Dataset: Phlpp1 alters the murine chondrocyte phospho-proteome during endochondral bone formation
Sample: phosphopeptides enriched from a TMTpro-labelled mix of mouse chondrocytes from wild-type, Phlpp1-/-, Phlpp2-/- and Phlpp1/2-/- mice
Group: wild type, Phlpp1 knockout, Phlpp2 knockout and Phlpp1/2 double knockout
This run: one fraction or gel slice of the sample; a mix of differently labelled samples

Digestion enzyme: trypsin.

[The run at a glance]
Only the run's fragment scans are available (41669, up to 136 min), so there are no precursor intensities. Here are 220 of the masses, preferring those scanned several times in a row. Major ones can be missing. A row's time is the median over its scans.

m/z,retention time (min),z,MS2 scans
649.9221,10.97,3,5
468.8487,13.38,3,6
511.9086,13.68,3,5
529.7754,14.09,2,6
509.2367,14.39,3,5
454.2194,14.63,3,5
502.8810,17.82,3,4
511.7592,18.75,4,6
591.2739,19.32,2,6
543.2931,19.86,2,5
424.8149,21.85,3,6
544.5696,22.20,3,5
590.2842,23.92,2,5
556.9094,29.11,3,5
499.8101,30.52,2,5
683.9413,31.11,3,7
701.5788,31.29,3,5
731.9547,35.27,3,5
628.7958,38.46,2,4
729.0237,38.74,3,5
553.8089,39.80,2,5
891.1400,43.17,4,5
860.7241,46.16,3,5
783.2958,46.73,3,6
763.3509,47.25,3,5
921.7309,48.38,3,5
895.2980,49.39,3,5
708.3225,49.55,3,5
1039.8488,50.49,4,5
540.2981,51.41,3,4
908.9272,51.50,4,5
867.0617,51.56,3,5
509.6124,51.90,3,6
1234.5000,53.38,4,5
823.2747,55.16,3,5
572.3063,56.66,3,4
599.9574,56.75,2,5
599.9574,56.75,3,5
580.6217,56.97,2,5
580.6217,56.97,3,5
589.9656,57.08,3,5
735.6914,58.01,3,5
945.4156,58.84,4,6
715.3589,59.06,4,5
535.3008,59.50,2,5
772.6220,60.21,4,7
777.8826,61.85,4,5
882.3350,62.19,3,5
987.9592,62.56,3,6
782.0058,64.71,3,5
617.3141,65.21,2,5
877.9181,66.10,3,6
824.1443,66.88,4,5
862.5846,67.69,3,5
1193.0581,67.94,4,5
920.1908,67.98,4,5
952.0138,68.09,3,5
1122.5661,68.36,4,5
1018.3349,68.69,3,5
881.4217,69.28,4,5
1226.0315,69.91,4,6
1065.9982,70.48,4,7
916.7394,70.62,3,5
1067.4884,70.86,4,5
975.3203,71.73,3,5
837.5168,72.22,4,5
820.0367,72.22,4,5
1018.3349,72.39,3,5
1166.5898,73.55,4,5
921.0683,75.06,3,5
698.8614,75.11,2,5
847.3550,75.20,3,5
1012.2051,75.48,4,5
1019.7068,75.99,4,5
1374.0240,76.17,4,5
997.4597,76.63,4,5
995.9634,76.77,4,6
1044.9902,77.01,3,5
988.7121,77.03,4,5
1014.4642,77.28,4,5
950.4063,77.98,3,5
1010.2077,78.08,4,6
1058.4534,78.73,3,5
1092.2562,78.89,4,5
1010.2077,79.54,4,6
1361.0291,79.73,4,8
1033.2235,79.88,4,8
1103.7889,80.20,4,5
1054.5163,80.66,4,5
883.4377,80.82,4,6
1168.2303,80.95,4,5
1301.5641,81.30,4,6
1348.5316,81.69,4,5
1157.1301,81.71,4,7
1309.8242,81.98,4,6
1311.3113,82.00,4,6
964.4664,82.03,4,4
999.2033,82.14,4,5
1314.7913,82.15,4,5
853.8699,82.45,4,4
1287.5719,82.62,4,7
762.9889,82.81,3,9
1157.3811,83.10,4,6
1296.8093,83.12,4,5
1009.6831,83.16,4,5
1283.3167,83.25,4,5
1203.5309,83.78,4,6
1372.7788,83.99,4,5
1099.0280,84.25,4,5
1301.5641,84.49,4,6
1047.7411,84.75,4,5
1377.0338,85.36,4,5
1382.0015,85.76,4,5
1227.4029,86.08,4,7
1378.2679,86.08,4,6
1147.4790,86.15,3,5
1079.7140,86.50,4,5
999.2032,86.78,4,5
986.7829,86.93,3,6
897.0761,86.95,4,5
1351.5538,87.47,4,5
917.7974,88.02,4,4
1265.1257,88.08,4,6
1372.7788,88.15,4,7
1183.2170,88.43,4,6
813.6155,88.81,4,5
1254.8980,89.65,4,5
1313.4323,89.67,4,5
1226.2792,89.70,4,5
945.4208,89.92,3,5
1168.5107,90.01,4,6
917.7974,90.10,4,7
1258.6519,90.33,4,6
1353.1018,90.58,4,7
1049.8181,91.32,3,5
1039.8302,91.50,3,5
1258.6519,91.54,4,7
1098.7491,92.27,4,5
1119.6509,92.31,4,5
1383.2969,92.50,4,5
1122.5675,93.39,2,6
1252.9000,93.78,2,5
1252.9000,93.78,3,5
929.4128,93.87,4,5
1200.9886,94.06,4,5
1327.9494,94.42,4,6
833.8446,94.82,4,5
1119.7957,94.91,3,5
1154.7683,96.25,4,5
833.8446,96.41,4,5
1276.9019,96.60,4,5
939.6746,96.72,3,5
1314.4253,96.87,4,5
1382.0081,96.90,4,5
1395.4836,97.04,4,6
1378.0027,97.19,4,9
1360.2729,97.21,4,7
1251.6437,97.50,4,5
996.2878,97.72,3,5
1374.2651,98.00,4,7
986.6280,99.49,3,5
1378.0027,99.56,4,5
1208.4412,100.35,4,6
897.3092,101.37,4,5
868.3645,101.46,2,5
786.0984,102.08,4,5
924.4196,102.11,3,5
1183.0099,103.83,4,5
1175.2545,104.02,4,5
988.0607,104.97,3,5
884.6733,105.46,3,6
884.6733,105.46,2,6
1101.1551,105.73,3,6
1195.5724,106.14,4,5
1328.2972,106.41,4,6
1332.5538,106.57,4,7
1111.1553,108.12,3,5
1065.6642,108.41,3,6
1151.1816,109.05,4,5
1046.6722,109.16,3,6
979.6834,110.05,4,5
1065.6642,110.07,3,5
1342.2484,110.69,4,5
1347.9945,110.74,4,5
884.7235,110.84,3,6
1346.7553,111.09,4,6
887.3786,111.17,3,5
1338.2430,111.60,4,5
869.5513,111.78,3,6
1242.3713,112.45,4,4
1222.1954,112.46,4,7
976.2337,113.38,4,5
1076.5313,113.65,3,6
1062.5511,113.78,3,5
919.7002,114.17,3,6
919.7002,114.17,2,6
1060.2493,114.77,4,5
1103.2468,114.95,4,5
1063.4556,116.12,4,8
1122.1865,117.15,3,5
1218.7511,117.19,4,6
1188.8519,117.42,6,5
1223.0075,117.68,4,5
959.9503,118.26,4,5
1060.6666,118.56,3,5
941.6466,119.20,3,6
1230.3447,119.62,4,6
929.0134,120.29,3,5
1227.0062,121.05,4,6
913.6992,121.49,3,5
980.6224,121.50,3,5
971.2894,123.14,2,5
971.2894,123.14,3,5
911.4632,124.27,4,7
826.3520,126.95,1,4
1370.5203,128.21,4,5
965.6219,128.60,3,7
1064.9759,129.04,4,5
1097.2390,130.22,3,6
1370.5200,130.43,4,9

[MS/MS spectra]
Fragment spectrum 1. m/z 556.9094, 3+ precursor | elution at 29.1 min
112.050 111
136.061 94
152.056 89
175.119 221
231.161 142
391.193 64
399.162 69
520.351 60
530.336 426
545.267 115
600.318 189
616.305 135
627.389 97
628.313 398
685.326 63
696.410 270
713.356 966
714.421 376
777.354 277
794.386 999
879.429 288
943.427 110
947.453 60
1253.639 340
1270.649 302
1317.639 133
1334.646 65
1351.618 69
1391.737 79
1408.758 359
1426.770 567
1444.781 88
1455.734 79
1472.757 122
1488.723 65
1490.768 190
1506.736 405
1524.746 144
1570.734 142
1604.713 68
Fragment ions:
175.119 → y1 +R
391.193 → y3 +SE
777.354 → y7
231.161 → b1++ +[TMTpro]-R
628.313 → b2 +S[Phospho]
545.267 → y5-CH4SO
616.305 → y6-CH4SO
713.356 → y7-CH4SO
943.427 → y9-H3PO4
530.336 → b2-H3PO4
627.389 → b3-H3PO4
794.386 → b4-H3PO4
600.318 → a2
Candidates:
- [TMTpro]-RS[Phospho]PS[Phospho]PAAM[Oxidation]SER (high)
Source protein: VCP nuclear cofactor family member 1 (Vcf1, A2A6P4)

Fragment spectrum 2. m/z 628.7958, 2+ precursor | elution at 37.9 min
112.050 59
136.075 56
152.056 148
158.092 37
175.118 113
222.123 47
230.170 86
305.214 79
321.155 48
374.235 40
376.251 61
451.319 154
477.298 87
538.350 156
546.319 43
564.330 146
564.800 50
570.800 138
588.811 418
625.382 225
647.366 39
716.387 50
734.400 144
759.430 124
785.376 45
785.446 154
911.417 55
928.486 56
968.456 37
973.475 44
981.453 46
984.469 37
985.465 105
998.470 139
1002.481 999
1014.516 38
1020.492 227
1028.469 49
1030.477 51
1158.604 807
Fragment ions:
175.118 → y1 +R
785.376 → y7
158.092 → y1-NH3
321.155 → y2-NH3
647.366 → b4-H3PO4
734.400 → b5-H3PO4
136.075 → imm Y
305.214 → tag ion
Candidates:
- [TMTpro]-S[Phospho]VSSSSYR (fairly high)
Source protein: Vimentin (Vim, P20152)

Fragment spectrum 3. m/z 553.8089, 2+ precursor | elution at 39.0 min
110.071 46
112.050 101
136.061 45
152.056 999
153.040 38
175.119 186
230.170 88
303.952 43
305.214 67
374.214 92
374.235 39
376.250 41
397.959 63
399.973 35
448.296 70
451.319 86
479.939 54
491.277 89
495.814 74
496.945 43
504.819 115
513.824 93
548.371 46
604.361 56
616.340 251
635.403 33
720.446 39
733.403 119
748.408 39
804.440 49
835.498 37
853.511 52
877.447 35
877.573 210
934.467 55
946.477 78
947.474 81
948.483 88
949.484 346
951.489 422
Fragment ions:
175.119 → y1 +R
374.214 → y3 +AQ
616.340 → y5 +LE
376.250 → b1 +[TMTpro]-A
491.277 → b2 +D
604.361 → b3 +L
733.403 → b4 +E
804.440 → b5 +A
305.214 → tag ion
Candidates:
- [TMTpro]-ADLEAQR (high)
Source protein: Ras-related protein Rab-14 (Rab14, Q91V41)

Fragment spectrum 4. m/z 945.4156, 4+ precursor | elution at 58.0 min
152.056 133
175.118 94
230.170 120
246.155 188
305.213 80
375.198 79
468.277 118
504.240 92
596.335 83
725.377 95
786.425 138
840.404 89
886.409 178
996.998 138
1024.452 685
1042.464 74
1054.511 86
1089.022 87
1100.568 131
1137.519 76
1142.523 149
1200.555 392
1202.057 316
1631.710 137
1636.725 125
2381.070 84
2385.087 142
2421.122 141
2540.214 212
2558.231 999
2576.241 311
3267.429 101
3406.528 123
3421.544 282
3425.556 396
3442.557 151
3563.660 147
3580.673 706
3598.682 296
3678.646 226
Fragment ions:
175.118 → y1 +R
246.155 → y2 +A
375.198 → y3 +E
504.240 → y4 +E
786.425 → y10++
996.998 → y13++ +YEE
1054.511 → y14++ +D
886.409 → y18+++
468.277 → b1 +[TMTpro]-Y
596.335 → b2 +Q
725.377 → b3 +E
840.404 → b4 +D
1089.022 → y15-H3PO4++
1024.452 → b6-H3PO4
305.213 → tag ion
Candidates:
- [TMTpro]-YQEDS[Phospho]DPERS[Phospho]DYEEHQLQK[TMTpro]EEEAR (high)
Source protein: RNA demethylase ALKBH5 (Alkbh5, Q3TSG4)

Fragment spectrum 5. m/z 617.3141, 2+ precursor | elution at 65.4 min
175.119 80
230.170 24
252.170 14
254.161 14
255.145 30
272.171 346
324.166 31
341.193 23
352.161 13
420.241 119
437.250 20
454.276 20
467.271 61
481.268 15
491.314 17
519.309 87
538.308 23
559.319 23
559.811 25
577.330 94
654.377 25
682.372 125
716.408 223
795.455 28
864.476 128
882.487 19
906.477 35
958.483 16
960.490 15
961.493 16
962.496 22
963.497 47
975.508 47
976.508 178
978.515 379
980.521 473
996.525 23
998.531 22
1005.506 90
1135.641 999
Fragment ions:
175.119 → y1 +R
272.171 → y2 +P
420.241 → b1 +[TMTpro]-D
519.309 → b2 +V
682.372 → b3 +Y
795.455 → b4 +L
254.161 → y2-H2O
255.145 → y2-NH3
341.193 → y3-H3PO4
454.276 → y4-H3PO4
716.408 → y6-H3PO4
864.476 → b5-H3PO4
491.314 → a2
654.377 → a3
Candidates:
- [TMTpro]-DVYLS[Phospho]PR (high)
Source protein: RNA binding motif protein, X-linked-like-1 (Rbmxl1, Q91VM5) (or a close relative)

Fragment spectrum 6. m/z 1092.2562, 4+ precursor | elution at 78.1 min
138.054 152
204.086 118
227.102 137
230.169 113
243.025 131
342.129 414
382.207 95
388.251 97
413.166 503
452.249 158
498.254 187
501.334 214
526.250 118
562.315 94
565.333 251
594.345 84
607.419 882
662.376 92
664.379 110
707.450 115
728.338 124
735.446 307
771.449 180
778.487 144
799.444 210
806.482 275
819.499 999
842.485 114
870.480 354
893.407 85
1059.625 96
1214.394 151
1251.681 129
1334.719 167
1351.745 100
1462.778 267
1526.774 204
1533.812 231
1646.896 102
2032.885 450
Fragment ions:
607.419 → y2 +K[TMTpro]R
819.499 → y4 +PD
452.249 → b1 +[TMTpro]-M[Oxidation]
565.333 → b2 +L
799.444 → b4 +PH
870.480 → b5 +A
562.315 → b8++ +PGV
1251.681 → b9 +Q
1526.774 → b11 +M[Oxidation]Q
2032.885 → y15-H3PO4
501.334 → b2-CH4SO
735.446 → b4-CH4SO
806.482 → b5-CH4SO
1059.625 → b8-CH4SO
1334.719 → b10-CH4SO
1462.778 → b11-CH4SO
1533.812 → b12-CH4SO
1646.896 → b13-CH4SO
771.449 → a4
842.485 → a5
227.102 → internal PE
342.129 → internal PED
382.207 → internal PGVQ
413.166 → internal PEDA
526.250 → internal PEDAI
Candidates:
- [TMTpro]-M[Oxidation]LPHAPGVQM[Oxidation]QAIPEDAIPEES[Phospho]GDEDEEDPDK[TMTpro]R (fairly high)
Source protein: Histone deacetylase 1 (Hdac1, O09106)

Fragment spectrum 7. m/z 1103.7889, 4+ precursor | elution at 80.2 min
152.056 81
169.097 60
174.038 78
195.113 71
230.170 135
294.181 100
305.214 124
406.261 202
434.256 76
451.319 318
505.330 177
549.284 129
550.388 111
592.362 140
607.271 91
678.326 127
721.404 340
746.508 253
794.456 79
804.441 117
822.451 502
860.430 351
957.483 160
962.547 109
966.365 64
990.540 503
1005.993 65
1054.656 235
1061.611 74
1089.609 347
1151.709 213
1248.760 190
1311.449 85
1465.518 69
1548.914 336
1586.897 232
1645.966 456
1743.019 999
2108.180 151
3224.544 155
Fragment ions:
451.319 → y1 +K[TMTpro]
1548.914 → y11
1645.966 → y12 +P
1743.019 → y13 +P
406.261 → b1 +[TMTpro]-T
505.330 → b2 +V
592.362 → b3 +S
721.404 → b4 +E
822.451 → b5 +T
990.540 → b7 +PA
1089.609 → b8 +V
804.441 → b5-H2O
794.456 → a5
962.547 → a7
1061.611 → a8
169.097 → internal PA
195.113 → internal PP
294.181 → internal VPP
305.214 → tag ion
Candidates:
- [TMTpro]-TVSETPAVPPVS[Phospho]EDEDDDDDATPPPVIAPRPEHTK[TMTpro] (low)
- [TMTpro]-TVSETPAVPPVSEDEDDDDDAT[Phospho]PPPVIAPRPEHTK[TMTpro] (low)
Source protein: non-specific serine/threonine protein kinase (Pak1, G5E884)

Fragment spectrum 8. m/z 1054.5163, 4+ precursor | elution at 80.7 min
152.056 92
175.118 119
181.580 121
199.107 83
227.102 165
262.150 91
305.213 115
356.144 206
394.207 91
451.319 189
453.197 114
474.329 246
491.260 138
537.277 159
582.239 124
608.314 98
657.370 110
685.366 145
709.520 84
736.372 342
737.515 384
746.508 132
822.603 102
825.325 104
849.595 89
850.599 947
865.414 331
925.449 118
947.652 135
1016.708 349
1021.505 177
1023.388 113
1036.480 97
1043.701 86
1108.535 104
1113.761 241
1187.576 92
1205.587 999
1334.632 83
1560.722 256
Fragment ions:
175.118 → y1 +R
262.150 → y2 +S
537.277 → y4 +FQ
608.314 → y5 +A
736.372 → y7 +GA
865.414 → y8 +E
1021.505 → y10 +GV
1108.535 → y11 +S
1205.587 → y12 +P
1334.632 → y13 +E
1560.722 → y15 +PE
737.515 → b1 +[TMTpro]-K[TMTpro]
850.599 → b2 +L
947.652 → b3 +P
474.329 → b3++
1187.576 → y12-H2O
709.520 → a1
822.603 → a2
199.107 → internal PE-CO
227.102 → internal PE
356.144 → internal PEE
394.207 → internal PPQA
453.197 → internal PPEE
491.260 → internal PPPQA
582.239 → internal PPEEE
305.213 → tag ion
Candidates:
- [TMTpro]-K[TMTpro]LPPPPPQAPPEEENES[Phospho]EPEEPSGVEGAAFQSR (fairly high)
Source protein: Lysine-specific histone demethylase 1A (Kdm1a, Q6ZQ88)

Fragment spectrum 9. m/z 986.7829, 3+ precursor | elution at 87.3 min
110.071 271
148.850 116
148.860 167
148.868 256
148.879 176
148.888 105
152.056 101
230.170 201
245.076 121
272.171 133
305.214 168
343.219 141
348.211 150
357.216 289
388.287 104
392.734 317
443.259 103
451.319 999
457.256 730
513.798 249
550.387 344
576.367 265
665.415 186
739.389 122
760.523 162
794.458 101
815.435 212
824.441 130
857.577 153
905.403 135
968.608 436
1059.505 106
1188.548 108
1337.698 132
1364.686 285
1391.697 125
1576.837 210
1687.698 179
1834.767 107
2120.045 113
Fragment ions:
272.171 → y2 +PR
815.435 → y9
1059.505 → y11 +ED
1188.548 → y12 +E
576.367 → b3 +[TMTpro]-ALS
357.216 → b4++ +H
392.734 → b5++ +A
457.256 → b6++ +E
513.798 → b7++ +L
1687.698 → y17-H3PO4
1834.767 → y18-H3PO4
348.211 → b4-H2O++
110.071 → imm H
305.214 → tag ion
Candidates:
- [TMTpro]-ALSHAELFGDES[Phospho]EEEDSSLGAGAPR (fairly high)
Source protein: RNA exonuclease 1 homolog (Rexo1, Q7TT28)

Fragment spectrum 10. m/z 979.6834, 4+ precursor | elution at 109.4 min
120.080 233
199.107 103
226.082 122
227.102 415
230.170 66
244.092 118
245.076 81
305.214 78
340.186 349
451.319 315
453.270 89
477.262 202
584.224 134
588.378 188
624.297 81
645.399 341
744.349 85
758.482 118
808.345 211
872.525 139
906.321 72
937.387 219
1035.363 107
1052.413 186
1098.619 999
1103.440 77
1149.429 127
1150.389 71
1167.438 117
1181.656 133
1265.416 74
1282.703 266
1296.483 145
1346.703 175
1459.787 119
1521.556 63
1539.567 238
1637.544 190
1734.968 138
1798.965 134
Fragment ions:
451.319 → y1 +K[TMTpro]
588.378 → y2 +H
645.399 → y3 +G
758.482 → y4 +L
872.525 → y5 +N
1098.619 → y7 +PE
1346.703 → y9 +TM[Oxidation]
1459.787 → y10 +I
1798.965 → y13 +PEI
477.262 → b2 +[TMTpro]-GD
624.297 → b3 +M[Oxidation]
906.321 → b5 +S[Phospho]D
1035.363 → b6 +E
1150.389 → b7 +D
1265.416 → b8 +D
1637.544 → b11 +ENE
1181.656 → y8-CH4SO
1282.703 → y9-CH4SO
1734.968 → y13-CH4SO
808.345 → b5-H3PO4
937.387 → b6-H3PO4
1052.413 → b7-H3PO4
1167.438 → b8-H3PO4
1296.483 → b9-H3PO4
1539.567 → b11-H3PO4
199.107 → internal PE-CO
226.082 → internal EN-H2O
227.102 → internal PE
244.092 → internal EN
245.076 → internal DE
340.186 → internal PEI
453.270 → internal PEII
120.080 → imm F
305.214 → tag ion
Candidates:
- [TMTpro]-GDM[Oxidation]S[Phospho]DEDDENEFFDAPEIITM[Oxidation]PENLGHK[TMTpro] (high)
Source protein: Oxysterol-binding protein 1 (Osbp, Q3B7Z2)

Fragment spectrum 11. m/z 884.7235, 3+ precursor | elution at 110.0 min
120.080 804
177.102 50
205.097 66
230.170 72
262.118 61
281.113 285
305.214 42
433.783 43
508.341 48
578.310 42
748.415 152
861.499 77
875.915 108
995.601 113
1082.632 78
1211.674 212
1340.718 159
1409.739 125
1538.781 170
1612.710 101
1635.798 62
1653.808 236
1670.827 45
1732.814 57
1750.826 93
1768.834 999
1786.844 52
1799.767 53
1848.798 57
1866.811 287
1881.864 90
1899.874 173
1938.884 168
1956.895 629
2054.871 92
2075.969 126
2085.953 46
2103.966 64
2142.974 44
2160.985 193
Fragment ions:
281.113 → y2 +FD
433.783 → b2++ +[TMTpro]-K[TMTpro]E
995.601 → b3 +E
1082.632 → b4 +S
1211.674 → b5 +E
1340.718 → b6 +E
1866.811 → b10
2054.871 → b12 +MG
1409.739 → b7-H3PO4
1538.781 → b8-H3PO4
1653.808 → b9-H3PO4
1768.834 → b10-H3PO4
1848.798 → b10-H2O
1899.874 → b11-H3PO4
1956.895 → b12-H3PO4
2103.966 → b13-H3PO4
2160.985 → b14-H3PO4
177.102 → internal GF-CO
205.097 → internal GF
262.118 → internal GFG
120.080 → imm F
305.214 → tag ion
Candidates:
- [TMTpro]-K[TMTpro]EESEES[Phospho]EDDMGFGLFD (high)
Source protein: Large ribosomal subunit protein P1 (Rplp1, P47955)

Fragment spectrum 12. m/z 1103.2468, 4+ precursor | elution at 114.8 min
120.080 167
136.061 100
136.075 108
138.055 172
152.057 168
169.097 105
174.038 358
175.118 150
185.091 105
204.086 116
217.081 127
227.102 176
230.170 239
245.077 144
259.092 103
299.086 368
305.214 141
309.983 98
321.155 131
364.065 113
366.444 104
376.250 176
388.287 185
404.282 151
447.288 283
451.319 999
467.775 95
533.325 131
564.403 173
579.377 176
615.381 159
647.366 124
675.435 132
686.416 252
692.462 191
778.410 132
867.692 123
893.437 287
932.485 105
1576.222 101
Fragment ions:
451.319 → y1 +K[TMTpro]
579.377 → y2 +Q
692.462 → y3 +L
404.282 → b1 +[TMTpro]-V
533.325 → b2 +E
647.366 → b3 +N
778.410 → b4 +M
893.437 → b5 +D
675.435 → y3-NH3
305.214 → tag ion
Candidates:
- [TMTpro]-VENMDIS[Phospho]DEEDGGALPPGS[Phospho]PEGLEEDEAELELQK[TMTpro] (low)
Source protein: U4/U6.U5 tri-snRNP-associated protein 1 (Sart1, Q9Z315), if the peptide is right

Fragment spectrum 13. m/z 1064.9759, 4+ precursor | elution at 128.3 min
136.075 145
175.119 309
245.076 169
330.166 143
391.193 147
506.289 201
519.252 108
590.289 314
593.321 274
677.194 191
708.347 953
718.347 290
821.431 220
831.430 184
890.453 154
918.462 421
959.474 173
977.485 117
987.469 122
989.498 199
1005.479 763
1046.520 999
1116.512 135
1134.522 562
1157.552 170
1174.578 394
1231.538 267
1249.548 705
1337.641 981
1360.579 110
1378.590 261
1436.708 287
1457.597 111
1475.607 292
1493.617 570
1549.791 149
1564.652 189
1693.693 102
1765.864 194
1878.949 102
Fragment ions:
175.119 → y1 +R
391.193 → y3 +TD
519.252 → y4 +Q
590.289 → y5 +A
718.347 → y6 +Q
831.430 → y7 +L
918.462 → y8 +S
989.498 → y9 +A
1046.520 → y10 +G
1174.578 → y11 +Q
1337.641 → y12 +Y
1436.708 → y13 +V
1549.791 → y14 +L
1765.864 → y16 +TD
1878.949 → y17 +I
506.289 → b3 +[TMTpro]-GGS
593.321 → b4 +S
708.347 → b5 +D
821.431 → b6 +L
1157.552 → y11-NH3
890.453 → b7-H3PO4
1005.479 → b8-H3PO4
1134.522 → b9-H3PO4
1249.548 → b10-H3PO4
1378.590 → b11-H3PO4
1493.617 → b12-H3PO4
1564.652 → b13-H3PO4
1693.693 → b14-H3PO4
245.076 → internal DE
330.166 → internal ITD
136.075 → imm Y
Candidates:
- [TMTpro]-GGSSDLS[Phospho]DEDEDAEDSSANIITDLVYQGASLQAQTDR (high)
Source protein: Neurogenic locus notch homolog protein 2 (Notch2, O35516)

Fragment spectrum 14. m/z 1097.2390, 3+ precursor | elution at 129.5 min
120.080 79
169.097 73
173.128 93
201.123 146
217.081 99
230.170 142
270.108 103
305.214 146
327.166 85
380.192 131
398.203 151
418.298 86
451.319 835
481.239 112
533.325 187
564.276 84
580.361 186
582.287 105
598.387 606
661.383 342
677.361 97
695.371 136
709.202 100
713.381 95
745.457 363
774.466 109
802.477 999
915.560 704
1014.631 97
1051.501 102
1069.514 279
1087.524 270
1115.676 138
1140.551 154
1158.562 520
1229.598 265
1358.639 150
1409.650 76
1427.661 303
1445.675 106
Fragment ions:
451.319 → y1 +K[TMTpro]
598.387 → y2 +F
745.457 → y3 +F
802.477 → y4 +G
915.560 → y5 +I
1014.631 → y6 +V
1115.676 → y7 +T
327.166 → b4
398.203 → b5 +A
713.381 → b8 +TTL
1087.524 → b12
1158.562 → b13 +A
1229.598 → b14 +A
1358.639 → b15 +E
1445.675 → b16 +S
380.192 → b5-H2O
481.239 → b6-H2O
582.287 → b7-H2O
695.371 → b8-H2O
1069.514 → b12-H2O
1140.551 → b13-H2O
1427.661 → b16-H2O
169.097 → internal PA
173.128 → internal LS-CO
201.123 → internal LS
217.081 → internal DT
120.080 → imm F
305.214 → tag ion
Candidates:
- TGPAATTLSDTAAAESLVDSSEVTVIGFFK[TMTpro] (high)
Source protein: Protein disulfide-isomerase (P4hb, P09103)

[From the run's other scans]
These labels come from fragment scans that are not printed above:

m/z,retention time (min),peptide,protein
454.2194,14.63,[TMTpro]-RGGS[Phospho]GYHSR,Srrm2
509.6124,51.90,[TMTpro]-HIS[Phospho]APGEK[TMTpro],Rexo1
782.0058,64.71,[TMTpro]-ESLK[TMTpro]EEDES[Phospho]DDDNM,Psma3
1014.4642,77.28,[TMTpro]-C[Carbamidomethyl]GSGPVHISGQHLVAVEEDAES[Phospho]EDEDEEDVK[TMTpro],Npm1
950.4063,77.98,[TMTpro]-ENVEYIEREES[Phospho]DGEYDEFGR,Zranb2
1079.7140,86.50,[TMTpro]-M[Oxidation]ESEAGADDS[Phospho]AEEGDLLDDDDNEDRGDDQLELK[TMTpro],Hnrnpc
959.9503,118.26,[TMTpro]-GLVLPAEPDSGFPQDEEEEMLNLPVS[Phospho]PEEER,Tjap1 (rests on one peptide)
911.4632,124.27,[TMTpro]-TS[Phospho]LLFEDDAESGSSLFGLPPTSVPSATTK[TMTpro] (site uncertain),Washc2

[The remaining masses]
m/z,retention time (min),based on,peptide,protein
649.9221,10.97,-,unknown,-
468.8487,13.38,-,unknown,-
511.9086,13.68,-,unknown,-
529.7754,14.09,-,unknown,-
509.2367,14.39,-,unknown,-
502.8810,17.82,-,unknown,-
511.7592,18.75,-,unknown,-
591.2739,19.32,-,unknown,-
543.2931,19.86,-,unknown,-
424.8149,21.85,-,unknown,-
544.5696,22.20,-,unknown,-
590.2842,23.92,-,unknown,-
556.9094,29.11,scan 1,[TMTpro]-RS[Phospho]PS[Phospho]PAAM[Oxidation]SER,Vcf1
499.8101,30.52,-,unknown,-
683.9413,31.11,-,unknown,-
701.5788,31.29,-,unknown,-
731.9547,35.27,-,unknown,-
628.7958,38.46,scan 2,[TMTpro]-S[Phospho]VSSSSYR,Vim
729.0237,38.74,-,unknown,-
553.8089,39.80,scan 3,[TMTpro]-ADLEAQR,Rab14
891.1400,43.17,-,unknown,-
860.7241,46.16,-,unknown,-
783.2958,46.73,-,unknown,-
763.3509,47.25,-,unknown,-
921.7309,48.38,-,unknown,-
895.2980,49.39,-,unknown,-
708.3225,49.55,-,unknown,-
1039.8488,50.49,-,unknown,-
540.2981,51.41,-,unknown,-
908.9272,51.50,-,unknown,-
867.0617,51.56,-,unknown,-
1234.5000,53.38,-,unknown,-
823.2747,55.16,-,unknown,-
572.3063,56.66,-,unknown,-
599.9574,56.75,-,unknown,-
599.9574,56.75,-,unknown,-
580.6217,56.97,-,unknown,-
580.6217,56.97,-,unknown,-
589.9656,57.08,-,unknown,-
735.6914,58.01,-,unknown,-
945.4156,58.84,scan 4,[TMTpro]-YQEDS[Phospho]DPERS[Phospho]DYEEHQLQK[TMTpro]EEEAR,Alkbh5
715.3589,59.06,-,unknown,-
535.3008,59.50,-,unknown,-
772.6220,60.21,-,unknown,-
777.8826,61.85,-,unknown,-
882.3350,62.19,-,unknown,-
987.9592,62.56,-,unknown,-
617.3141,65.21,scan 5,[TMTpro]-DVYLS[Phospho]PR,Rbmxl1 (or a close relative)
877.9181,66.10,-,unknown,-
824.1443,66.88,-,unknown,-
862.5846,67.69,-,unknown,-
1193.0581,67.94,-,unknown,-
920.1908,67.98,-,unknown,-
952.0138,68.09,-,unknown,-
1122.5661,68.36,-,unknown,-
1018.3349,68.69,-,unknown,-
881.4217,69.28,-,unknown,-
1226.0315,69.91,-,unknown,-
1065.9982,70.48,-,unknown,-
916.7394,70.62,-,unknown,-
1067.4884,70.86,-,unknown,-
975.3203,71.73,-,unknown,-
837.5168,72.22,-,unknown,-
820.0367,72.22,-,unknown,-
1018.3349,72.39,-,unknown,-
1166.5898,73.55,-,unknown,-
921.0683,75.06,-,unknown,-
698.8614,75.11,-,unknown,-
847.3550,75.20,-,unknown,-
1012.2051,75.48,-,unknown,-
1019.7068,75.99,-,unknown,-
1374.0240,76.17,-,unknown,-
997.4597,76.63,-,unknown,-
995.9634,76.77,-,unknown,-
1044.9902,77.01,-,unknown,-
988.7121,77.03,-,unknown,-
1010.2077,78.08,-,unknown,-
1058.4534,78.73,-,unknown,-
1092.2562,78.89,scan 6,[TMTpro]-M[Oxidation]LPHAPGVQM[Oxidation]QAIPEDAIPEES[Phospho]GDEDEEDPDK[TMTpro]R,Hdac1
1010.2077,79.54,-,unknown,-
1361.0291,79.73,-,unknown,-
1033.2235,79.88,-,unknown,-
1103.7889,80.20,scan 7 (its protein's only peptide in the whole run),[TMTpro]-TVSETPAVPPVS[Phospho]EDEDDDDDATPPPVIAPRPEHTK[TMTpro] (site uncertain),Pak1 (rests on one peptide)
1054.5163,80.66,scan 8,[TMTpro]-K[TMTpro]LPPPPPQAPPEEENES[Phospho]EPEEPSGVEGAAFQSR,Kdm1a
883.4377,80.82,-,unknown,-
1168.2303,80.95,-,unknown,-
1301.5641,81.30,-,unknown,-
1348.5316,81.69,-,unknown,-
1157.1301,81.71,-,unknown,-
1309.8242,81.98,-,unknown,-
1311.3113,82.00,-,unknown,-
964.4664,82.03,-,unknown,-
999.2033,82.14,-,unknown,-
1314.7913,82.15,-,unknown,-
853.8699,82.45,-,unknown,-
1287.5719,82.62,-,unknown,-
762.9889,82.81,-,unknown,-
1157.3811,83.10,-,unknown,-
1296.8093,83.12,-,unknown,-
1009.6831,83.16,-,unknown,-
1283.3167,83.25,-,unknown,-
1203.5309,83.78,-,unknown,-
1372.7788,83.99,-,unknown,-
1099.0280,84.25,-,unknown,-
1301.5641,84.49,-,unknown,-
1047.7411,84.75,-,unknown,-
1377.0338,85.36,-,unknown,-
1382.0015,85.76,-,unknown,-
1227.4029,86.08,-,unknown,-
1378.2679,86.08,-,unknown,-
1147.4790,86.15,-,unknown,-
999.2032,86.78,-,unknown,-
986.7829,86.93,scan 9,[TMTpro]-ALSHAELFGDES[Phospho]EEEDSSLGAGAPR,Rexo1
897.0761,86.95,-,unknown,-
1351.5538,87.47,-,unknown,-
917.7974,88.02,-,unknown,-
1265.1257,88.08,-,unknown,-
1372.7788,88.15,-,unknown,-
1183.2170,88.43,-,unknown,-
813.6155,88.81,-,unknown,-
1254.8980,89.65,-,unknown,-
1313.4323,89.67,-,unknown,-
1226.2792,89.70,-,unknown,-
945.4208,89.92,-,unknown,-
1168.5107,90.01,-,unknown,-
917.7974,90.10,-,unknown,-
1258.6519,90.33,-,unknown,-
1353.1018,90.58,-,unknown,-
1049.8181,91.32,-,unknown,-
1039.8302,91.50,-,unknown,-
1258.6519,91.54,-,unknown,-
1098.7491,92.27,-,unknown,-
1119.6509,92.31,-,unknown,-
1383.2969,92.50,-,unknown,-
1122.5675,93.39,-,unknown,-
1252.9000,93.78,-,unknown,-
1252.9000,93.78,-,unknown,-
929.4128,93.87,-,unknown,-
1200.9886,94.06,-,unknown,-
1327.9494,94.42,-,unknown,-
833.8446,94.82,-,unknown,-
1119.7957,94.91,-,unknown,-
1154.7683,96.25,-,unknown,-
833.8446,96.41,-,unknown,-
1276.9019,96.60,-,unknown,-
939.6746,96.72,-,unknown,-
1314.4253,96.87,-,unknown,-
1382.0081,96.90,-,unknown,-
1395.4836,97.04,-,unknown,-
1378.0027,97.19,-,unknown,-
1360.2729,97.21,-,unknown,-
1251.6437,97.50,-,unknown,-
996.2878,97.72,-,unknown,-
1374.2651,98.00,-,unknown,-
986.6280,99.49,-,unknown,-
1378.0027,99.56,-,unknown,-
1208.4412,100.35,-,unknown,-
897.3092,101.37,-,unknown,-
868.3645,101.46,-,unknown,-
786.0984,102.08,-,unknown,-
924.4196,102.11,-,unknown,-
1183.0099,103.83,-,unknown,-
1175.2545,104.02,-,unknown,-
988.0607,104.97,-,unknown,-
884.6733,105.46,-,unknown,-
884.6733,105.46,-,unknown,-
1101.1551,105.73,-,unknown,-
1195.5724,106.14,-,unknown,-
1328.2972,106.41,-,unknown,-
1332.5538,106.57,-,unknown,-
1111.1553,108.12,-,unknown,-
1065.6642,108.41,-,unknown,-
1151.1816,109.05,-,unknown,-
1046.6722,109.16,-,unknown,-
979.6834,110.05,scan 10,[TMTpro]-GDM[Oxidation]S[Phospho]DEDDENEFFDAPEIITM[Oxidation]PENLGHK[TMTpro],Osbp
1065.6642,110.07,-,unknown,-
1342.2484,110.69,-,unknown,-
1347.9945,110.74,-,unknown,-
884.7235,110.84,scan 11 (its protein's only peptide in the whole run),[TMTpro]-K[TMTpro]EESEES[Phospho]EDDMGFGLFD,Rplp1 (rests on one peptide)
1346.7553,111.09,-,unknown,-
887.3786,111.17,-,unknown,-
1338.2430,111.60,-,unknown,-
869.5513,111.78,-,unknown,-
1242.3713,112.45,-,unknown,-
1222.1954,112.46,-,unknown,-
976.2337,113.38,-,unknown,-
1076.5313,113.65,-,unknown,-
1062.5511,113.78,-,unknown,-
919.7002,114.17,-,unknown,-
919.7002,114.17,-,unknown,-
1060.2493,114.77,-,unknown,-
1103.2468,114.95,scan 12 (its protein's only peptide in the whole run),[TMTpro]-VENMDIS[Phospho]DEEDGGALPPGS[Phospho]PEGLEEDEAELELQK[TMTpro] (uncertain),"Sart1, if the peptide is right (rests on one peptide)"
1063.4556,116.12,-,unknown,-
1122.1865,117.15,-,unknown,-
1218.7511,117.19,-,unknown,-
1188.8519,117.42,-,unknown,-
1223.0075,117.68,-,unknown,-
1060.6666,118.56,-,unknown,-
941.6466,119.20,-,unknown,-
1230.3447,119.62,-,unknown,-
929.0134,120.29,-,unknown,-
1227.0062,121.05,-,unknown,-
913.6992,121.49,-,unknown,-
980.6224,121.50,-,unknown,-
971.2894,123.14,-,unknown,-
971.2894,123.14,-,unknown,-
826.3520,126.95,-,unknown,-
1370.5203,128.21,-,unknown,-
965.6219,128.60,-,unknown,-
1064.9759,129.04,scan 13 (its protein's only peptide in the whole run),[TMTpro]-GGSSDLS[Phospho]DEDEDAEDSSANIITDLVYQGASLQAQTDR,Notch2 (rests on one peptide)
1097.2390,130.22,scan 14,TGPAATTLSDTAAAESLVDSSEVTVIGFFK[TMTpro],P4hb
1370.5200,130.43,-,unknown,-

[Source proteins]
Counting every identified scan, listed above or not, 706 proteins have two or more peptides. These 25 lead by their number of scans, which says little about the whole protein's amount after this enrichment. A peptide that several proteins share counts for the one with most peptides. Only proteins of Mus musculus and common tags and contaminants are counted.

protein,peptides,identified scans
"Serine/arginine repetitive matrix protein 2 (Srrm2, Q8BTI8)",51,113
"Calnexin (Canx, P35564)",4,103
"AHNAK nucleoprotein (Ahnak, E9Q616)",22,92
"Eukaryotic translation initiation factor 5 (Eif5, P59325)",3,72
"Nucleophosmin (Npm1, Q61937)",5,66
"Heterogeneous nuclear ribonucleoprotein A3 (Hnrnpa3, Q8BG05)",3,65
"Plectin (Plec, Q9QXS1)",9,55
"Large ribosomal subunit protein P2 (Rplp2, P99027)",5,42
"Bcl-2-associated transcription factor 1 (Bclaf1, Q8K019)",13,40
"Serine/arginine repetitive matrix protein 1 (Srrm1, Q52KI8)",17,35
"Reticulon-4 (Rtn4, Q99P72)",3,33
"Splicing factor 1 (Sf1, Q64213)",2,29
"Eukaryotic translation initiation factor 4B (Eif4b, Q8BGD9)",13,28
"Cordon-bleu protein-like 1 (Cobll1, Q3UMF0)",10,27
"Large ribosomal subunit protein uL10 (Rplp0, P14869)",3,27
"Alpha-enolase (Eno1, P17182)",4,26
"Heat shock protein HSP 90-beta (Hsp90ab1, P11499)",15,25
"Microtubule-associated protein 4 (Map4, P27546)",10,25
"Oxysterol-binding protein 1 (Osbp, Q3B7Z2)",3,25
"Transformer-2 protein homolog beta (Tra2b, P62996)",9,24
"Osteopontin (Spp1, P10923)",8,24
"Nuclear ubiquitous casein and cyclin-dependent kinase substrate 1 (Nucks1, Q80XU3)",10,23
"Prelamin-A/C (Lmna, P48678)",12,22
"Vimentin (Vim, P20152)",12,22
"DNA replication licensing factor MCM2 (Mcm2, P97310)",7,22